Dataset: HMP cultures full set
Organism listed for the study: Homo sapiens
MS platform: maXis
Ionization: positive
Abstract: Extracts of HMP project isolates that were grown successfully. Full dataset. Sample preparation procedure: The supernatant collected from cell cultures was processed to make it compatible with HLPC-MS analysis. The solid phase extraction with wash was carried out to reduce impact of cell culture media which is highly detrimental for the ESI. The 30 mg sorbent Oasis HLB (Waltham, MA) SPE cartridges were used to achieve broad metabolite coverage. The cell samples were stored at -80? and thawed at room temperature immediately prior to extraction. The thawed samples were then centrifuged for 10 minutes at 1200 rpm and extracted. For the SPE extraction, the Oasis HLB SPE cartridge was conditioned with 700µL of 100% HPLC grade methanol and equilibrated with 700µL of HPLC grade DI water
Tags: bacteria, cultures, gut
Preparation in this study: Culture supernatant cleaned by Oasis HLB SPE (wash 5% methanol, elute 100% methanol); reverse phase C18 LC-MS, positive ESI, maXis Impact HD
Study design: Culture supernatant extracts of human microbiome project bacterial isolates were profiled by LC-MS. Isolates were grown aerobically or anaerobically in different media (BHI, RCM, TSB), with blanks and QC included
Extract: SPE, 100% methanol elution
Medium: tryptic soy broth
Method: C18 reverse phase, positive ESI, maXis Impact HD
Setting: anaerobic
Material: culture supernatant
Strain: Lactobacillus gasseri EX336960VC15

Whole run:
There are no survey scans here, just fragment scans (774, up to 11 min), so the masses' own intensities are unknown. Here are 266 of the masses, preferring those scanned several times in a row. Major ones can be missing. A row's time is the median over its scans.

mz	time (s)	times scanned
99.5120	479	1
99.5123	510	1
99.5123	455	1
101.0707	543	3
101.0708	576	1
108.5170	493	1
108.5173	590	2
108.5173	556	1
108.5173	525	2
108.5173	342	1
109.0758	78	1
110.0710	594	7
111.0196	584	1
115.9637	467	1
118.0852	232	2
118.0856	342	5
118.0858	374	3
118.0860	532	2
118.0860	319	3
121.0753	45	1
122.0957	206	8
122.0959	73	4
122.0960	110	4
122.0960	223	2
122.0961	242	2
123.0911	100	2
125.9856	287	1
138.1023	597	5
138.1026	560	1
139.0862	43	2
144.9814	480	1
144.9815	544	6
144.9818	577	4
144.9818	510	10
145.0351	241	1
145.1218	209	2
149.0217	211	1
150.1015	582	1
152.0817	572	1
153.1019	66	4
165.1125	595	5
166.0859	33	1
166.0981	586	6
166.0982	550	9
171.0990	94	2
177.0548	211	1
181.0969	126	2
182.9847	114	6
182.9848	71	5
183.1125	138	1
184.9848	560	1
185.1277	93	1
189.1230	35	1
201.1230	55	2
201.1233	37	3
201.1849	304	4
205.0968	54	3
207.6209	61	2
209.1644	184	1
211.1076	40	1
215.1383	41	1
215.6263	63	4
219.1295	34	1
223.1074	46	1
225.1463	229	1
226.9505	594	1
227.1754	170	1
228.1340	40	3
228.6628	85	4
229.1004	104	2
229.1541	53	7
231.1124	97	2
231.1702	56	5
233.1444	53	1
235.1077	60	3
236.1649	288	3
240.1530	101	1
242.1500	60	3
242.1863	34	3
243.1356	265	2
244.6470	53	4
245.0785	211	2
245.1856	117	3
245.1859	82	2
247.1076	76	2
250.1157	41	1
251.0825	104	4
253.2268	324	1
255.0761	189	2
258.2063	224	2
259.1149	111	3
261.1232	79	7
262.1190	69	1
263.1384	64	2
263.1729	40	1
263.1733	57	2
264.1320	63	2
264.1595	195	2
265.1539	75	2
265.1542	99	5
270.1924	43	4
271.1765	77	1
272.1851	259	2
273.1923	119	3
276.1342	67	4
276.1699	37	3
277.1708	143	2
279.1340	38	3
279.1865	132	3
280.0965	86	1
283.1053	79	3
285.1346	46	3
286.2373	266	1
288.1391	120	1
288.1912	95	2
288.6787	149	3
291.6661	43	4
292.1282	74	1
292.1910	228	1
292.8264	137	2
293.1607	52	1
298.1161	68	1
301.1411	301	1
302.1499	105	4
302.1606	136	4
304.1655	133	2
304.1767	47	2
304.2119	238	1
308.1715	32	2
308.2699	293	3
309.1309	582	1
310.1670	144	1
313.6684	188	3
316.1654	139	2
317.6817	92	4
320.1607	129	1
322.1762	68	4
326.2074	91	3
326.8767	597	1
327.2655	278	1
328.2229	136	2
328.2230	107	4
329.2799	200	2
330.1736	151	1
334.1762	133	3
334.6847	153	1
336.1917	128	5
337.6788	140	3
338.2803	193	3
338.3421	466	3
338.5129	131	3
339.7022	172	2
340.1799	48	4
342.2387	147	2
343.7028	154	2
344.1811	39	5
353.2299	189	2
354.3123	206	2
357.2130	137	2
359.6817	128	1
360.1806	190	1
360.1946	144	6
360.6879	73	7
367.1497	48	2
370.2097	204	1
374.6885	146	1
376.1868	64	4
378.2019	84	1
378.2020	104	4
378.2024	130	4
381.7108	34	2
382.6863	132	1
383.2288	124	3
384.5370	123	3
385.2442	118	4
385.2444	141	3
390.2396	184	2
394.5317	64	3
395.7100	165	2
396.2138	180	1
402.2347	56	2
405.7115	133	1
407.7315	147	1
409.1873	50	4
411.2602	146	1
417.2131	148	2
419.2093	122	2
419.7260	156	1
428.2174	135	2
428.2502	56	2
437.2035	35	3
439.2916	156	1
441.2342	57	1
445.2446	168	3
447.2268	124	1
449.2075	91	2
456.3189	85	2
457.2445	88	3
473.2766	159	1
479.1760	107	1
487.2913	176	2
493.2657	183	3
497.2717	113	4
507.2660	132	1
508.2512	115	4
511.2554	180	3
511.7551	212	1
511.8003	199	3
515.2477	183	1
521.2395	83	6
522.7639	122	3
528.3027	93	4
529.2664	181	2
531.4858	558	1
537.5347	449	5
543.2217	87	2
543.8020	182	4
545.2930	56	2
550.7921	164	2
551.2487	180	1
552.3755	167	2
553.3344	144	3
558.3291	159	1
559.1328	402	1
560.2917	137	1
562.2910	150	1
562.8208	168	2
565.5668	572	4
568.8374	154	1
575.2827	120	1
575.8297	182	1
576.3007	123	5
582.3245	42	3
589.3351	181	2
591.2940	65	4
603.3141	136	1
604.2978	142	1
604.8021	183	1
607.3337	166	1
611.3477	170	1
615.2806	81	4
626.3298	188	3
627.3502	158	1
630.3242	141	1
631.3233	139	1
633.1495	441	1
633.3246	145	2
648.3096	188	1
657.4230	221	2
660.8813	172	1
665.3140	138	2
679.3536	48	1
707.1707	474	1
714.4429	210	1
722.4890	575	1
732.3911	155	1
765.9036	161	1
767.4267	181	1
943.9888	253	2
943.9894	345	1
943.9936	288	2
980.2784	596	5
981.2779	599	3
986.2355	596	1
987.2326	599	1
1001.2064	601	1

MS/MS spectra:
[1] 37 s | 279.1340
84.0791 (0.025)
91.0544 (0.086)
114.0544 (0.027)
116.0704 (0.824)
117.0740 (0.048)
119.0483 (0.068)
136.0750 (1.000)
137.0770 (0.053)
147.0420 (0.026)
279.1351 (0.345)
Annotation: tyrosyl-proline, C14H18N2O4, [M+H]+, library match (level 2). SMILES NC(Cc1ccc(O)cc1)C(=O)N1CCCC1C(=O)O. Class: Carboxylic acids and derivatives.
Assigned peaks: 91.0544 C7H7+ benzyl/tropylium; 114.0544 C5H8NO2+; 116.0704 C5H10NO2+; 119.0483 C8H7O+; 136.0750 C8H10NO+ tyrosine immonium; 279.1351 precursor

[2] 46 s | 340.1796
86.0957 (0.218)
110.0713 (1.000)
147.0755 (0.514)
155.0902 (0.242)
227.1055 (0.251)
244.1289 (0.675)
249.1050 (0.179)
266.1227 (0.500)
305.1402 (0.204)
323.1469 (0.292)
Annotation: [M+H]+ of C18H21N5O2; a weak lead is Alogliptin, Cn1c(=O)cc(N2CCCC(N)C2)n(Cc2ccccc2C#N)c1=O or something close to it. A better scan would help confirm this. Confidence 0.59.
Possible structures for C18H21N5O2 [M+H]+ (probability): 0.33 Alogliptin, Cn1c(=O)cc(N2CCCC(N)C2)n(Cc2ccccc2C#N)c1=O; 0.67 something else
Assigned peaks: 86.0957 C5H12N+; 110.0713 C5H8N3+; 227.1055 C15H15O2+; 305.1402 C18H17N4O+ (H2O + NH3 lost); 323.1469 C18H19N4O2+ (NH3 lost)

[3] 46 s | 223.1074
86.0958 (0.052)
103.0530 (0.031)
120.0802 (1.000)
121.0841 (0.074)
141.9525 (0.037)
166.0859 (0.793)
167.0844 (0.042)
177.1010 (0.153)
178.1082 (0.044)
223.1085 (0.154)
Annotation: Glycyl-L-phenylalanine, C11H14N2O3, [M+H]+, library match (level 2). SMILES NCC(=O)NC(Cc1ccccc1)C(=O)O. Class: Organic acids and derivatives / Carboxylic acids and derivatives.
Assigned peaks: 103.0530 C8H7+; 120.0802 C8H10N+ phenylalanine immonium; 166.0859 C9H12NO2+ (C2H3NO lost); 177.1010 C10H13N2O+ (CH2O2 lost); 223.1085 precursor

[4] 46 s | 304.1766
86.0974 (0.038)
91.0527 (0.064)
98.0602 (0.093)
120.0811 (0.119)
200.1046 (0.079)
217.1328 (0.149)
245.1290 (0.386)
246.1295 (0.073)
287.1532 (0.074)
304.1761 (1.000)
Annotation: [M+H]+ of C15H21N5O2; probably N=C(N)NCCCC1NC(=O)C(Cc2ccccc2)NC1=O or a near isomer. Confidence 0.73. Likely class: Carboxylic acids and derivatives.
Assigned peaks: 86.0974 C5H12N+; 98.0602 C5H8NO+; 120.0811 C8H10N+; 200.1046 C11H12N4+•; 217.1328 C13H17N2O+ (C2H5N3O lost); 245.1290 C14H17N2O2+ (CH5N3 lost); 304.1761 precursor

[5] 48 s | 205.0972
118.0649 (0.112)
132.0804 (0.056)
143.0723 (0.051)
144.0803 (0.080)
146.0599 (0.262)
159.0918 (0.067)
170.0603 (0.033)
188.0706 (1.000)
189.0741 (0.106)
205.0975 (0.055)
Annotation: [M+H]+, C11H12N2O2, NC(Cc1c[nH]c2ccccc12)C(=O)O, Tryptophan [level 2] Alternative with the same formula: O=C(O)CNCc1c[nH]c2ccccc12. (Organoheterocyclic compounds > Indoles and derivatives).
Assigned peaks: 118.0649 C8H8N+ (C3H5NO2 lost); 132.0804 C9H10N+ (C2H3NO2 lost); 144.0803 C10H10N+ (CH3NO2 lost); 146.0599 C9H8NO+ (C2H5NO lost); 159.0918 C10H11N2+ (CH2O2 lost); 170.0603 C11H8NO+ (H2O + NH3 lost); 188.0706 C11H10NO2+ (NH3 lost); 205.0975 precursor

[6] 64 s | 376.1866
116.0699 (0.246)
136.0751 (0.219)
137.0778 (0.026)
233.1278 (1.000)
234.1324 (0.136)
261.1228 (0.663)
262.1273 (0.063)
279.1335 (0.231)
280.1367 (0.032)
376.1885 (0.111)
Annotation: [M+H]+ of C19H25N3O5; probably Pro-Tyr-Pro, O=C(NC(Cc1ccc(O)cc1)C(=O)N1CCCC1C(=O)O)C1CCCN1 or a near isomer. Confidence 0.74.
Assigned peaks: 116.0699 C5H10NO2+; 136.0751 C8H10NO+; 233.1278 C13H17N2O2+; 261.1228 C14H17N2O3+; 279.1335 C14H19N2O4+ (C5H7NO lost); 376.1885 precursor

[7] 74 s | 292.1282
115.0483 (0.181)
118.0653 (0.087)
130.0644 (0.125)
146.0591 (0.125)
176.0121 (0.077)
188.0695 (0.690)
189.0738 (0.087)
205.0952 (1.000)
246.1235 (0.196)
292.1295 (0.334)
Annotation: [M+H]+ of C14H17N3O4; a weak lead is NC(CO)C(=O)NC(Cc1c[nH]c2ccccc12)C(=O)O or something close to it. Confidence 0.68. Likely class: Carboxylic acids and derivatives.
Assigned peaks: 118.0653 C8H8N+; 130.0644 C9H8N+; 146.0591 C9H8NO+; 188.0695 C11H10NO2+; 205.0952 C11H13N2O2+ (C3H5NO2 lost); 246.1235 C13H16N3O2+ (CH2O2 lost); 292.1295 precursor

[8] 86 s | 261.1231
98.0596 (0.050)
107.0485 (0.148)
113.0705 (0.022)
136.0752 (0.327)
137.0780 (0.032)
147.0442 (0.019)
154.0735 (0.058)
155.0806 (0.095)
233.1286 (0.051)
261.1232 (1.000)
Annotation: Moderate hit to cyclo(tyrosyl-prolyl), O=C1C(Cc2ccc(O)cc2)N=C(O)C2CCCN12; C14H16N2O3 as [M+H]+. The formula is firmer than the structure. Compound class: Organic acids and derivatives / Carboxylic acids and derivatives.
Assigned peaks: 98.0596 C5H8NO+; 107.0485 C7H7O+; 113.0705 C5H9N2O+; 136.0752 C8H10NO+; 147.0442 C9H7O2+; 154.0735 C7H10N2O2+•; 155.0806 C7H11N2O2+; 233.1286 C13H17N2O2+ (CO lost); 261.1232 precursor

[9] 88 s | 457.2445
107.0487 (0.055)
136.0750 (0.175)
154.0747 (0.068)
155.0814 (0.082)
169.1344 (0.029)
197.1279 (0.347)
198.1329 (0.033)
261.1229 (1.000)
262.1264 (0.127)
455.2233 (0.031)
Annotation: [M+H]+ of C24H32N4O5; a weak lead is Mabetailiamide, CC(C)C1NC(=O)C2CCCN2C(=O)C(Cc2ccc(O)cc2)NC(=O)C2CCCN2C1=O or something close to it. Confidence 0.60. Likely class: Carboxylic acids and derivatives.
Assigned peaks: 107.0487 C7H7O+; 136.0750 C8H10NO+; 155.0814 C7H11N2O2+; 197.1279 C10H17N2O2+; 261.1229 C14H17N2O3+

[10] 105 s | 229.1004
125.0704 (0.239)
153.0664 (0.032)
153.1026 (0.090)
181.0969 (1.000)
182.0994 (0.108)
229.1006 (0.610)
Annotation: [M+H]+ of C10H16N2O2S; a weak lead is cyclo(methionylpropyl), CSCCC1NC(=O)C2CCCN2C1=O or something close to it. Confidence 0.60.
Assigned peaks: 125.0704 C6H9N2O+; 153.1026 C8H13N2O+ (C2H4OS lost); 181.0969 C9H13N2O2+ (CH4S lost); 229.1006 precursor

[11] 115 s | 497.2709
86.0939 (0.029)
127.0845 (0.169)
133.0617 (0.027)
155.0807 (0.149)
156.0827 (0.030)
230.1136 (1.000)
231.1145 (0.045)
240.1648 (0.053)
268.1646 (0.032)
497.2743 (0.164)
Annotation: [M+H]+ of C22H36N6O7; a weak lead is CCC(C)C(NC(=O)C1CCCN1C(=O)CN)C(=O)N1CCCC1C(=O)NC(CC(N)=O)C(=O)O or something close to it. Confidence 0.52. Likely class: Polypeptides.
Assigned peaks: 155.0807 C7H11N2O2+; 230.1136 C9H16N3O4+; 240.1648 C7H22N5O4+; 497.2743 precursor

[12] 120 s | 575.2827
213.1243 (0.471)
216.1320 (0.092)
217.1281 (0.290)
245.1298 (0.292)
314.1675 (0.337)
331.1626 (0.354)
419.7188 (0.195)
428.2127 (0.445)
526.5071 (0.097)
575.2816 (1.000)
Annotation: [M+H]+ of C27H38N6O8; a weak lead is NC(=O)CCC(NC(=O)C1CCCN1C(=O)C1CCCN1C(=O)C(N)Cc1ccccc1)C(=O)NC(CO)C(=O)O or something close to it. Confidence 0.51. Likely class: Polypeptides.
Possible structures for C27H38N6O8 [M+H]+ (probability): 0.41 NC(=O)CCC(NC(=O)C1CCCN1C(=O)C1CCCN1C(=O)C(N)Cc1ccccc1)C(=O)NC(CO)C(=O)O; 0.59 something else
Assigned peaks: 213.1243 C10H17N2O3+; 217.1281 C8H17N4O3+; 428.2127 C18H30N5O7+; 575.2816 precursor

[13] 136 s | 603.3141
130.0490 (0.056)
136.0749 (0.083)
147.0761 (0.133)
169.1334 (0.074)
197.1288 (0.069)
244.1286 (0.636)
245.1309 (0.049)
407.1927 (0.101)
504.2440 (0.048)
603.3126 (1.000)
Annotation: [M+H]+ of C29H42N6O8; probably CC(C)C(N)C(=O)N1CCCC1C(=O)NC(Cc1ccc(O)cc1)C(=O)N1CCCC1C(=O)NC(CCC(N)=O)C(=O)O or a near isomer. Confidence 0.76. Likely class: Polypeptides.
Assigned peaks: 130.0490 C5H8NO3+; 136.0749 C8H10NO+; 147.0761 C5H11N2O3+; 169.1334 C9H17N2O+; 197.1288 C10H17N2O2+; 244.1286 C10H18N3O4+; 504.2440 C24H34N5O7+ (C5H9NO lost); 603.3126 precursor

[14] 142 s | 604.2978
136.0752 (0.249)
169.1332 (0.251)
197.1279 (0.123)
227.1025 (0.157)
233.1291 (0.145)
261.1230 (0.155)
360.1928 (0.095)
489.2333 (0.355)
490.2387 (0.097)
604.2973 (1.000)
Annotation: [M+H]+ of C29H41N5O9; probably beta-casochemotide-1, CC(C)C(NC(=O)C1CCCN1C(=O)C(N)Cc1ccc(O)cc1)C(=O)NC(CCC(=O)O)C(=O)N1CCCC1C(=O)O or a near isomer. Confidence 0.78. Likely class: Polypeptides.
Assigned peaks: 136.0752 C8H10NO+; 169.1332 C9H17N2O+; 197.1279 C10H17N2O2+; 227.1025 C10H15N2O4+; 233.1291 C13H17N2O2+; 261.1230 C14H17N2O3+; 489.2333 C24H33N4O7+; 604.2973 precursor

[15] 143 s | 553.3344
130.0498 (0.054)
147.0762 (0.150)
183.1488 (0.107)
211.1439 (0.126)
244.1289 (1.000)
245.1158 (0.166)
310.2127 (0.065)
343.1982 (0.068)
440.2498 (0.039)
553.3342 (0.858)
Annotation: [M+H]+ of C26H44N6O7; a weak lead is CC(C)CC(N)C(=O)N1CCCC1C(=O)NC(C(=O)N1CCCC1C(=O)NC(CCC(N)=O)C(=O)O)C(C)C or something close to it. Confidence 0.58.
Assigned peaks: 130.0498 C5H8NO3+; 147.0762 C5H11N2O3+; 183.1488 C10H19N2O+; 211.1439 C11H19N2O2+; 244.1289 C10H18N3O4+; 245.1158 C15H17O3+; 310.2127 C16H28N3O3+; 553.3342 precursor

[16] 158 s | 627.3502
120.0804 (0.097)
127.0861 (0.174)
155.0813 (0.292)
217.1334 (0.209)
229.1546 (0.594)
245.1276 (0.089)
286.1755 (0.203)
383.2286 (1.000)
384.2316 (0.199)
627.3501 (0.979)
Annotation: [M+H]+ of C32H46N6O7; probably Isoleucine, L-prolyl-phenylalanyl-prolylglycyl-prolyl-, CCC(C)C(NC(=O)C1CCCN1C(=O)CNC(=O)C1CCCN1C(=O)C(Cc1ccccc1)NC(=O)C1CCCN1)C(=O)O or a near isomer. Confidence 0.71. Likely class: Polypeptides.
Assigned peaks: 120.0804 C8H10N+; 127.0861 C6H11N2O+; 155.0813 C7H11N2O2+; 217.1334 C13H17N2O+; 229.1546 C11H21N2O3+; 245.1276 C14H17N2O2+; 286.1755 C13H24N3O4+; 383.2286 C18H31N4O5+; 627.3501 precursor

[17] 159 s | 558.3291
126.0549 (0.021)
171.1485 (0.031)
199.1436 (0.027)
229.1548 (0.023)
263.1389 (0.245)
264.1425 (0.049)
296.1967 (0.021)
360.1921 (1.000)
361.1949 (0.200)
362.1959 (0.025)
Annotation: [M+H]+ of C29H43N5O6; probably CC(C)C(N)C(=O)NC(C(=O)N1CCCC1C(=O)N1CCCC1C(=O)NC(Cc1ccccc1)C(=O)O)C(C)C or a near isomer. Confidence 0.78. Likely class: Polypeptides.
Assigned peaks: 263.1389 C14H19N2O3+; 360.1921 C19H26N3O4+

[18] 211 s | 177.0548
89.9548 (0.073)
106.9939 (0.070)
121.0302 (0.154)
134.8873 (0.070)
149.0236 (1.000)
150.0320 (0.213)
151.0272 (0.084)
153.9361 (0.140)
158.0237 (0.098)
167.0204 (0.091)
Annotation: Likely Monoethyl phthalate, CCOC(=O)c1ccccc1C(=O)O (C10H10O4, [M+H-H2O]+). A better scan would help confirm this. Confidence 0.87.
Possible structures for C10H10O4 [M+H-H2O]+ (probability): 0.87 Monoethyl phthalate, CCOC(=O)c1ccccc1C(=O)O; 0.13 something else
Assigned peaks: 149.0236 C8H5O3+ (C2H4 lost); 150.0320 C8H6O3+•

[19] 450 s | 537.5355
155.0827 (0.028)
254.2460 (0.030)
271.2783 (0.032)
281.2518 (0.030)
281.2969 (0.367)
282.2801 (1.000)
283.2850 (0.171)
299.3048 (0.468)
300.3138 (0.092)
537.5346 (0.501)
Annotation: [M+H]+ of C34H68N2O2; a weak lead is N-[2-(hexadecanoylamino)ethyl]hexadecanamide, CCCCCCCCCCCCCCCC(=O)NCCNC(=O)CCCCCCCCCCCCCCC or something close to it. Confidence 0.66. Likely class: Fatty Acyls.
Assigned peaks: 282.2801 C18H36NO+; 299.3048 C18H39N2O+; 537.5346 precursor

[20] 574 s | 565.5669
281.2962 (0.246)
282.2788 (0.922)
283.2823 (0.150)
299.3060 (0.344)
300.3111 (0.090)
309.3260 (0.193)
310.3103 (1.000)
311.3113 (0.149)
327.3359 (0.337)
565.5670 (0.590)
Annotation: [M+H]+ of C36H72N2O2; probably N-[2-(hexadecanoylamino)ethyl]octadecanamide, CCCCCCCCCCCCCCCCCC(=O)NCCNC(=O)CCCCCCCCCCCCCCC or a near isomer. Confidence 0.73. Likely class: Fatty Acyls.
Assigned peaks: 281.2962 C18H37N2+; 282.2788 C18H36NO+; 299.3060 C18H39N2O+; 309.3260 C20H41N2+; 310.3103 C20H40NO+; 327.3359 C20H43N2O+; 565.5670 precursor

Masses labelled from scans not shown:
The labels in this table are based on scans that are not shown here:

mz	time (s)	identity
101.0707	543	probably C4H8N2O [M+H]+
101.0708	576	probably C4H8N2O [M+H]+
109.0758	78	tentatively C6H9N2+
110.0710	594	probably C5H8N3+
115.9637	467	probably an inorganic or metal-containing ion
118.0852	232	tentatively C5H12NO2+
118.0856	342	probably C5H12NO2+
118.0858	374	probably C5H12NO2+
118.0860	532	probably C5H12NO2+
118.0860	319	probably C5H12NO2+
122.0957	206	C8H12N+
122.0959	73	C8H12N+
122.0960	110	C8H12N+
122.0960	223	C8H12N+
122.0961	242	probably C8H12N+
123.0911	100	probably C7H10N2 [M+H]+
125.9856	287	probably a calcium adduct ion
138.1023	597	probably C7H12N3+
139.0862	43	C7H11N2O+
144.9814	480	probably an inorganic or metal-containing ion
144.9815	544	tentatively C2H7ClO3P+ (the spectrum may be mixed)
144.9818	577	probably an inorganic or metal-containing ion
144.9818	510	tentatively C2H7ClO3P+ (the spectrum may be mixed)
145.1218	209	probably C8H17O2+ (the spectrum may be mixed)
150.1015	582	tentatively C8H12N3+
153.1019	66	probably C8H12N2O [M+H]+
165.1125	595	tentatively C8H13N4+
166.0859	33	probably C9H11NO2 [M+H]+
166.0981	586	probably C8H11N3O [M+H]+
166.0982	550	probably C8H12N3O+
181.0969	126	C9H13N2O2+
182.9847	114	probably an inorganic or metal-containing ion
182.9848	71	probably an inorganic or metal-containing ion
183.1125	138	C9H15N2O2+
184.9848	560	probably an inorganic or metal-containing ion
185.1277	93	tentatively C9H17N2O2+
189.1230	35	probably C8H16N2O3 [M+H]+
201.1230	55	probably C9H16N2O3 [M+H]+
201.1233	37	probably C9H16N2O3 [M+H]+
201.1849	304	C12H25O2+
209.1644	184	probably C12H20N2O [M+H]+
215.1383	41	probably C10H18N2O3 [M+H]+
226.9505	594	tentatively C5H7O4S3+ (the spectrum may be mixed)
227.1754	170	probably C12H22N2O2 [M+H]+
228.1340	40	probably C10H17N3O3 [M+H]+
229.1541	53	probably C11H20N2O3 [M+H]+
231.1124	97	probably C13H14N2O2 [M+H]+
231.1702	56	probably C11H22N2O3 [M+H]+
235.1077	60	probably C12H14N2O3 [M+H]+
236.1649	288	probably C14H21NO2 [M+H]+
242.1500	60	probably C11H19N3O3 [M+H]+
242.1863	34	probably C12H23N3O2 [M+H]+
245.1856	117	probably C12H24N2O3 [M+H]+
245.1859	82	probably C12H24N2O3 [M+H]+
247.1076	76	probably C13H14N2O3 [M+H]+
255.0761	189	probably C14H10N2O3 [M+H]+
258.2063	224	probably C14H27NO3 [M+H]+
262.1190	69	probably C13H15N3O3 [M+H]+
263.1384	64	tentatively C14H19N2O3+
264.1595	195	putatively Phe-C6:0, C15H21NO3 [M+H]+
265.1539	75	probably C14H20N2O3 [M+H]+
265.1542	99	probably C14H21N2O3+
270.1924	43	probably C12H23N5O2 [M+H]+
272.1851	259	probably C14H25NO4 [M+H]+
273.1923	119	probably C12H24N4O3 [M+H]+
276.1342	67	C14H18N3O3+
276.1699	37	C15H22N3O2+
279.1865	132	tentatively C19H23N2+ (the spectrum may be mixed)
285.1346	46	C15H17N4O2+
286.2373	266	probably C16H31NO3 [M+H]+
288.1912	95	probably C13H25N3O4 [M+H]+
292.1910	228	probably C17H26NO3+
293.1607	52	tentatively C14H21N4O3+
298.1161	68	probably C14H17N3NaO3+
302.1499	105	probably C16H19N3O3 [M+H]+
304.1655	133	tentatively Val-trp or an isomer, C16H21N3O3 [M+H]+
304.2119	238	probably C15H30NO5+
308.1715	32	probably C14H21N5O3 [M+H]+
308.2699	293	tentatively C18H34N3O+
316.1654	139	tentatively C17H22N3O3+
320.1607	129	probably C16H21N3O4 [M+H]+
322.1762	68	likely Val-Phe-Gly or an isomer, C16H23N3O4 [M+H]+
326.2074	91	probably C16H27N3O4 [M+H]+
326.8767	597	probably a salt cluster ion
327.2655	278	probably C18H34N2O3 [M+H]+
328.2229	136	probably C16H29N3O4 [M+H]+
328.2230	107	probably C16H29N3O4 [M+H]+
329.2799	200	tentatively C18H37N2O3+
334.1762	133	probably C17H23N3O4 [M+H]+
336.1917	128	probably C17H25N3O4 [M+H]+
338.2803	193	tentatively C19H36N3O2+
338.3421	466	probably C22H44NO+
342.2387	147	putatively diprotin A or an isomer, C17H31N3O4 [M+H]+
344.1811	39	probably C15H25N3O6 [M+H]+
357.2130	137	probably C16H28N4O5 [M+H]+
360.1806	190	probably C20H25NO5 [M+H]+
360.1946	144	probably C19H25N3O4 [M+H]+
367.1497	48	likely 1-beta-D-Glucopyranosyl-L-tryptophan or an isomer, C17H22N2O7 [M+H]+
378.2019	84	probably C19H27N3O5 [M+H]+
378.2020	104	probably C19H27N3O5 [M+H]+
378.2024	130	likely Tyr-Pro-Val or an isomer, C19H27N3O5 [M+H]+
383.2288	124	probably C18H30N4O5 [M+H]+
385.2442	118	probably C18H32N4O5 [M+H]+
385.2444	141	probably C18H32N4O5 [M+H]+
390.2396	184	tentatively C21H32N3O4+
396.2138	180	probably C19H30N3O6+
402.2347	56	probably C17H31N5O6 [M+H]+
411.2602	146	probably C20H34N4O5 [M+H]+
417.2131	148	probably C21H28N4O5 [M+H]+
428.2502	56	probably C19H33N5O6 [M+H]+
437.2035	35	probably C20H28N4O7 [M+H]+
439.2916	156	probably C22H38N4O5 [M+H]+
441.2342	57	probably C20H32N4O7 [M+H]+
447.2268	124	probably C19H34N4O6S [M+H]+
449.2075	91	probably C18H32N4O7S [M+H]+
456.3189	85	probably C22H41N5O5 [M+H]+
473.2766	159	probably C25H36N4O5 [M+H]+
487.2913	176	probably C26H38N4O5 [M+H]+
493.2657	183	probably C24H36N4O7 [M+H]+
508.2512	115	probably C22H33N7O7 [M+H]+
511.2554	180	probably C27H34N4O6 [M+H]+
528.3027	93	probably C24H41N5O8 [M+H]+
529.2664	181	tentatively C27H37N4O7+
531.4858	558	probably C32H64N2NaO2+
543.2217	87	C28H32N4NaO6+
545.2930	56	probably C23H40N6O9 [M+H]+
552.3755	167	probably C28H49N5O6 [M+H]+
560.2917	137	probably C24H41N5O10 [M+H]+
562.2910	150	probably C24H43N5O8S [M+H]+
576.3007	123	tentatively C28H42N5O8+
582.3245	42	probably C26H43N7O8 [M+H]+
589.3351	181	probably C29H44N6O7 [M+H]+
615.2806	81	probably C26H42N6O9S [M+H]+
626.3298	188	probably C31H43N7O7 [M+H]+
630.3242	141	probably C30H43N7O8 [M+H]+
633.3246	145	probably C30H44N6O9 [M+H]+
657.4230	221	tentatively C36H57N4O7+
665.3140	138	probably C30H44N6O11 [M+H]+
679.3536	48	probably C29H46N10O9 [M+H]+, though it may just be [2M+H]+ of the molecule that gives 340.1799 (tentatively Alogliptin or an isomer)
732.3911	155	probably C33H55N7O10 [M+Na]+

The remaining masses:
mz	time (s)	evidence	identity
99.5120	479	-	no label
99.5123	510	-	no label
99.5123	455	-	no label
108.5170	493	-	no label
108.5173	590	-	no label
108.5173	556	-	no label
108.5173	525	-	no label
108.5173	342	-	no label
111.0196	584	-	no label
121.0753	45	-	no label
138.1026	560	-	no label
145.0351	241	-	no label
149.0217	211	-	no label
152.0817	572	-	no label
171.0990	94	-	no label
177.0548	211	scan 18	likely Monoethyl phthalate, C10H10O4 [M+H-H2O]+, usually a lab contaminant
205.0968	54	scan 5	putatively Tryptophan or an isomer, C11H12N2O2 [M+H]+
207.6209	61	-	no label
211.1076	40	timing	probably [M+H-NH3]+ of the molecule that gives 228.1340 (C10H17N3O3)
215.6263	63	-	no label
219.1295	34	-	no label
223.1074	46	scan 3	putatively Glycyl-L-phenylalanine, C11H14N2O3 [M+H]+
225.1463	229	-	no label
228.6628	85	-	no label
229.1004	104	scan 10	tentatively cyclo(methionylpropyl) or an isomer, C10H16N2O2S [M+H]+
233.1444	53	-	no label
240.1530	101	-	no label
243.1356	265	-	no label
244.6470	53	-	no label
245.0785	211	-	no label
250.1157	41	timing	probably [M+Na]+ of the molecule that gives 228.1340 (C10H17N3O3)
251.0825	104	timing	probably [M+Na]+ of the molecule that gives 229.1004 (tentatively cyclo(methionylpropyl) or an isomer)
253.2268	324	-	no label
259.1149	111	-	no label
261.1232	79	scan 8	tentatively cyclo(tyrosyl-prolyl) or an isomer, C14H16N2O3 [M+H]+
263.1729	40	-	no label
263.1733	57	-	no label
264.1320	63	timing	probably [M+Na]+ of the molecule that gives 242.1500 (C11H19N3O3)
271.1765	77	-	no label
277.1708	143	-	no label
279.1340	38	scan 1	putatively tyrosyl-proline, C14H18N2O4 [M+H]+
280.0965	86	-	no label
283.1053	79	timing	probably [M+Na]+ of the molecule that gives 261.1232 (tentatively cyclo(tyrosyl-prolyl) or an isomer)
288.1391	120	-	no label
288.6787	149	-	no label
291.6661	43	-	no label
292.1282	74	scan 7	tentatively NC(CO)C(=O)NC(Cc1c[nH]c2ccccc12)C(=O)O or an isomer, C14H17N3O4 [M+H]+
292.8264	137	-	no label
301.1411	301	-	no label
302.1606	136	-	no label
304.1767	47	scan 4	likely N=C(N)NCCCC1NC(=O)C(Cc2ccccc2)NC1=O or an isomer, C15H21N5O2 [M+H]+
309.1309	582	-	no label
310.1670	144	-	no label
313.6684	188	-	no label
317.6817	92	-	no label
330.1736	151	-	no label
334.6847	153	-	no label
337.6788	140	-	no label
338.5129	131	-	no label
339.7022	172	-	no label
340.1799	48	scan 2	tentatively Alogliptin or an isomer, C18H21N5O2 [M+H]+
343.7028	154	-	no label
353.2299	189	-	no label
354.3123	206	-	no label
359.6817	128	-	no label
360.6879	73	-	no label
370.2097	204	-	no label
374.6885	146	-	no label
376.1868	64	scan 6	likely Pro-Tyr-Pro or an isomer, C19H25N3O5 [M+H]+
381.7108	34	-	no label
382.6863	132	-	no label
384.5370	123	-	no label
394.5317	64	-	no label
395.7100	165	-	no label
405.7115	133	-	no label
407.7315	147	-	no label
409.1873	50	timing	probably [2M+H]+ of the molecule that gives 205.0968 (putatively Tryptophan or an isomer)
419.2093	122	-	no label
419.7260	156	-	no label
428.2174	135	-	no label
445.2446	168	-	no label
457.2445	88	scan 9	tentatively Mabetailiamide or an isomer, C24H32N4O5 [M+H]+
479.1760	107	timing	probably [2M+Na]+ of the molecule that gives 229.1004 (tentatively cyclo(methionylpropyl) or an isomer)
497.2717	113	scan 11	tentatively CCC(C)C(NC(=O)C1CCCN1C(=O)CN)C(=O)N1CCCC1C(=O)NC(CC(N)=O)C(=O)O or an isomer, C22H36N6O7 [M+H]+
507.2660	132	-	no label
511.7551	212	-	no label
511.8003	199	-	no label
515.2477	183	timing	probably [M+Na]+ of the molecule that gives 493.2657 (C24H36N4O7)
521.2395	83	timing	probably [2M+H]+ of the molecule that gives 261.1232 (tentatively cyclo(tyrosyl-prolyl) or an isomer)
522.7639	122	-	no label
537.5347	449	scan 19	tentatively N-[2-(hexadecanoylamino)ethyl]hexadecanamide or an isomer, C34H68N2O2 [M+H]+, usually a lab contaminant
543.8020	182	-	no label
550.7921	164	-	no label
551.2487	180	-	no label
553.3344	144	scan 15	tentatively CC(C)CC(N)C(=O)N1CCCC1C(=O)NC(C(=O)N1CCCC1C(=O)NC(CCC(N)=O)C(=O)O)C(C)C or an isomer, C26H44N6O7 [M+H]+
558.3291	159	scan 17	likely CC(C)C(N)C(=O)NC(C(=O)N1CCCC1C(=O)N1CCCC1C(=O)NC(Cc1ccccc1)C(=O)O)C(C)C or an isomer, C29H43N5O6 [M+H]+
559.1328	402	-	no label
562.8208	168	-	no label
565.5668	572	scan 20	likely N-[2-(hexadecanoylamino)ethyl]octadecanamide or an isomer, C36H72N2O2 [M+H]+, usually a lab contaminant
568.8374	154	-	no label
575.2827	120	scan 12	tentatively NC(=O)CCC(NC(=O)C1CCCN1C(=O)C1CCCN1C(=O)C(N)Cc1ccccc1)C(=O)NC(CO)C(=O)O or an isomer, C27H38N6O8 [M+H]+
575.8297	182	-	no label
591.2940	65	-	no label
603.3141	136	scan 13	likely CC(C)C(N)C(=O)N1CCCC1C(=O)NC(Cc1ccc(O)cc1)C(=O)N1CCCC1C(=O)NC(CCC(N)=O)C(=O)O or an isomer, C29H42N6O8 [M+H]+
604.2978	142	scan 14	likely beta-casochemotide-1 or an isomer, C29H41N5O9 [M+H]+
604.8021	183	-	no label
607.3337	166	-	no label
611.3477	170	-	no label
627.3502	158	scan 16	likely Isoleucine, L-prolyl-phenylalanyl-prolylglycyl-prolyl- or an isomer, C32H46N6O7 [M+H]+
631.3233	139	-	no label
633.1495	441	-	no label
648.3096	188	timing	probably [M+Na]+ of the molecule that gives 626.3298 (C31H43N7O7)
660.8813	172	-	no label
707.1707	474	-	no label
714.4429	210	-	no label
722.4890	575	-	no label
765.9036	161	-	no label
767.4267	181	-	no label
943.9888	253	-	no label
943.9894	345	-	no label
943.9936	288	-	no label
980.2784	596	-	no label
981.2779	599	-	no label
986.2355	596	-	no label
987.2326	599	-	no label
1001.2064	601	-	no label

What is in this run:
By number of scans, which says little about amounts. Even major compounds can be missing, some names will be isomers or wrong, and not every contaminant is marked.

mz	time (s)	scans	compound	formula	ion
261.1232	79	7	tentatively cyclo(tyrosyl-prolyl) or an isomer	C14H16N2O3	[M+H]+
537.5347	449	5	tentatively N-[2-(hexadecanoylamino)ethyl]hexadecanamide or an isomer, usually a lab contaminant	C34H68N2O2	[M+H]+
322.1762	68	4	likely Val-Phe-Gly or an isomer	C16H23N3O4	[M+H]+
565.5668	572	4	likely N-[2-(hexadecanoylamino)ethyl]octadecanamide or an isomer, usually a lab contaminant	C36H72N2O2	[M+H]+
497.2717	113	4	tentatively CCC(C)C(NC(=O)C1CCCN1C(=O)CN)C(=O)N1CCCC1C(=O)NC(CC(N)=O)C(=O)O or an isomer	C22H36N6O7	[M+H]+
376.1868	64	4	likely Pro-Tyr-Pro or an isomer	C19H25N3O5	[M+H]+
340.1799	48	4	tentatively Alogliptin or an isomer	C18H21N5O2	[M+H]+
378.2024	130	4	likely Tyr-Pro-Val or an isomer	C19H27N3O5	[M+H]+
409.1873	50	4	putatively Tryptophan or an isomer	C11H12N2O2	probably [2M+H]+
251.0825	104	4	tentatively cyclo(methionylpropyl) or an isomer	C10H16N2O2S	probably [M+Na]+
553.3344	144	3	tentatively CC(C)CC(N)C(=O)N1CCCC1C(=O)NC(C(=O)N1CCCC1C(=O)NC(CCC(N)=O)C(=O)O)C(C)C or an isomer	C26H44N6O7	[M+H]+
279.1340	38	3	putatively tyrosyl-proline	C14H18N2O4	[M+H]+
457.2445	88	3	tentatively Mabetailiamide or an isomer	C24H32N4O5	[M+H]+
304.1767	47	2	likely N=C(N)NCCCC1NC(=O)C(Cc2ccccc2)NC1=O or an isomer	C15H21N5O2	[M+H]+
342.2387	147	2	putatively diprotin A or an isomer	C17H31N3O4	[M+H]+
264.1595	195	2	putatively Phe-C6:0	C15H21NO3	[M+H]+
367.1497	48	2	likely 1-beta-D-Glucopyranosyl-L-tryptophan or an isomer	C17H22N2O7	[M+H]+
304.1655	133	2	tentatively Val-trp or an isomer	C16H21N3O3	[M+H]+
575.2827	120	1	tentatively NC(=O)CCC(NC(=O)C1CCCN1C(=O)C1CCCN1C(=O)C(N)Cc1ccccc1)C(=O)NC(CO)C(=O)O or an isomer	C27H38N6O8	[M+H]+
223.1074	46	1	putatively Glycyl-L-phenylalanine	C11H14N2O3	[M+H]+
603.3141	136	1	likely CC(C)C(N)C(=O)N1CCCC1C(=O)NC(Cc1ccc(O)cc1)C(=O)N1CCCC1C(=O)NC(CCC(N)=O)C(=O)O or an isomer	C29H42N6O8	[M+H]+
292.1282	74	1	tentatively NC(CO)C(=O)NC(Cc1c[nH]c2ccccc12)C(=O)O or an isomer	C14H17N3O4	[M+H]+
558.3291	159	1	likely CC(C)C(N)C(=O)NC(C(=O)N1CCCC1C(=O)N1CCCC1C(=O)NC(Cc1ccccc1)C(=O)O)C(C)C or an isomer	C29H43N5O6	[M+H]+
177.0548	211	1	likely Monoethyl phthalate, usually a lab contaminant	C10H10O4	[M+H-H2O]+
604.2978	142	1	likely beta-casochemotide-1 or an isomer	C29H41N5O9	[M+H]+
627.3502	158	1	likely Isoleucine, L-prolyl-phenylalanyl-prolylglycyl-prolyl- or an isomer	C32H46N6O7	[M+H]+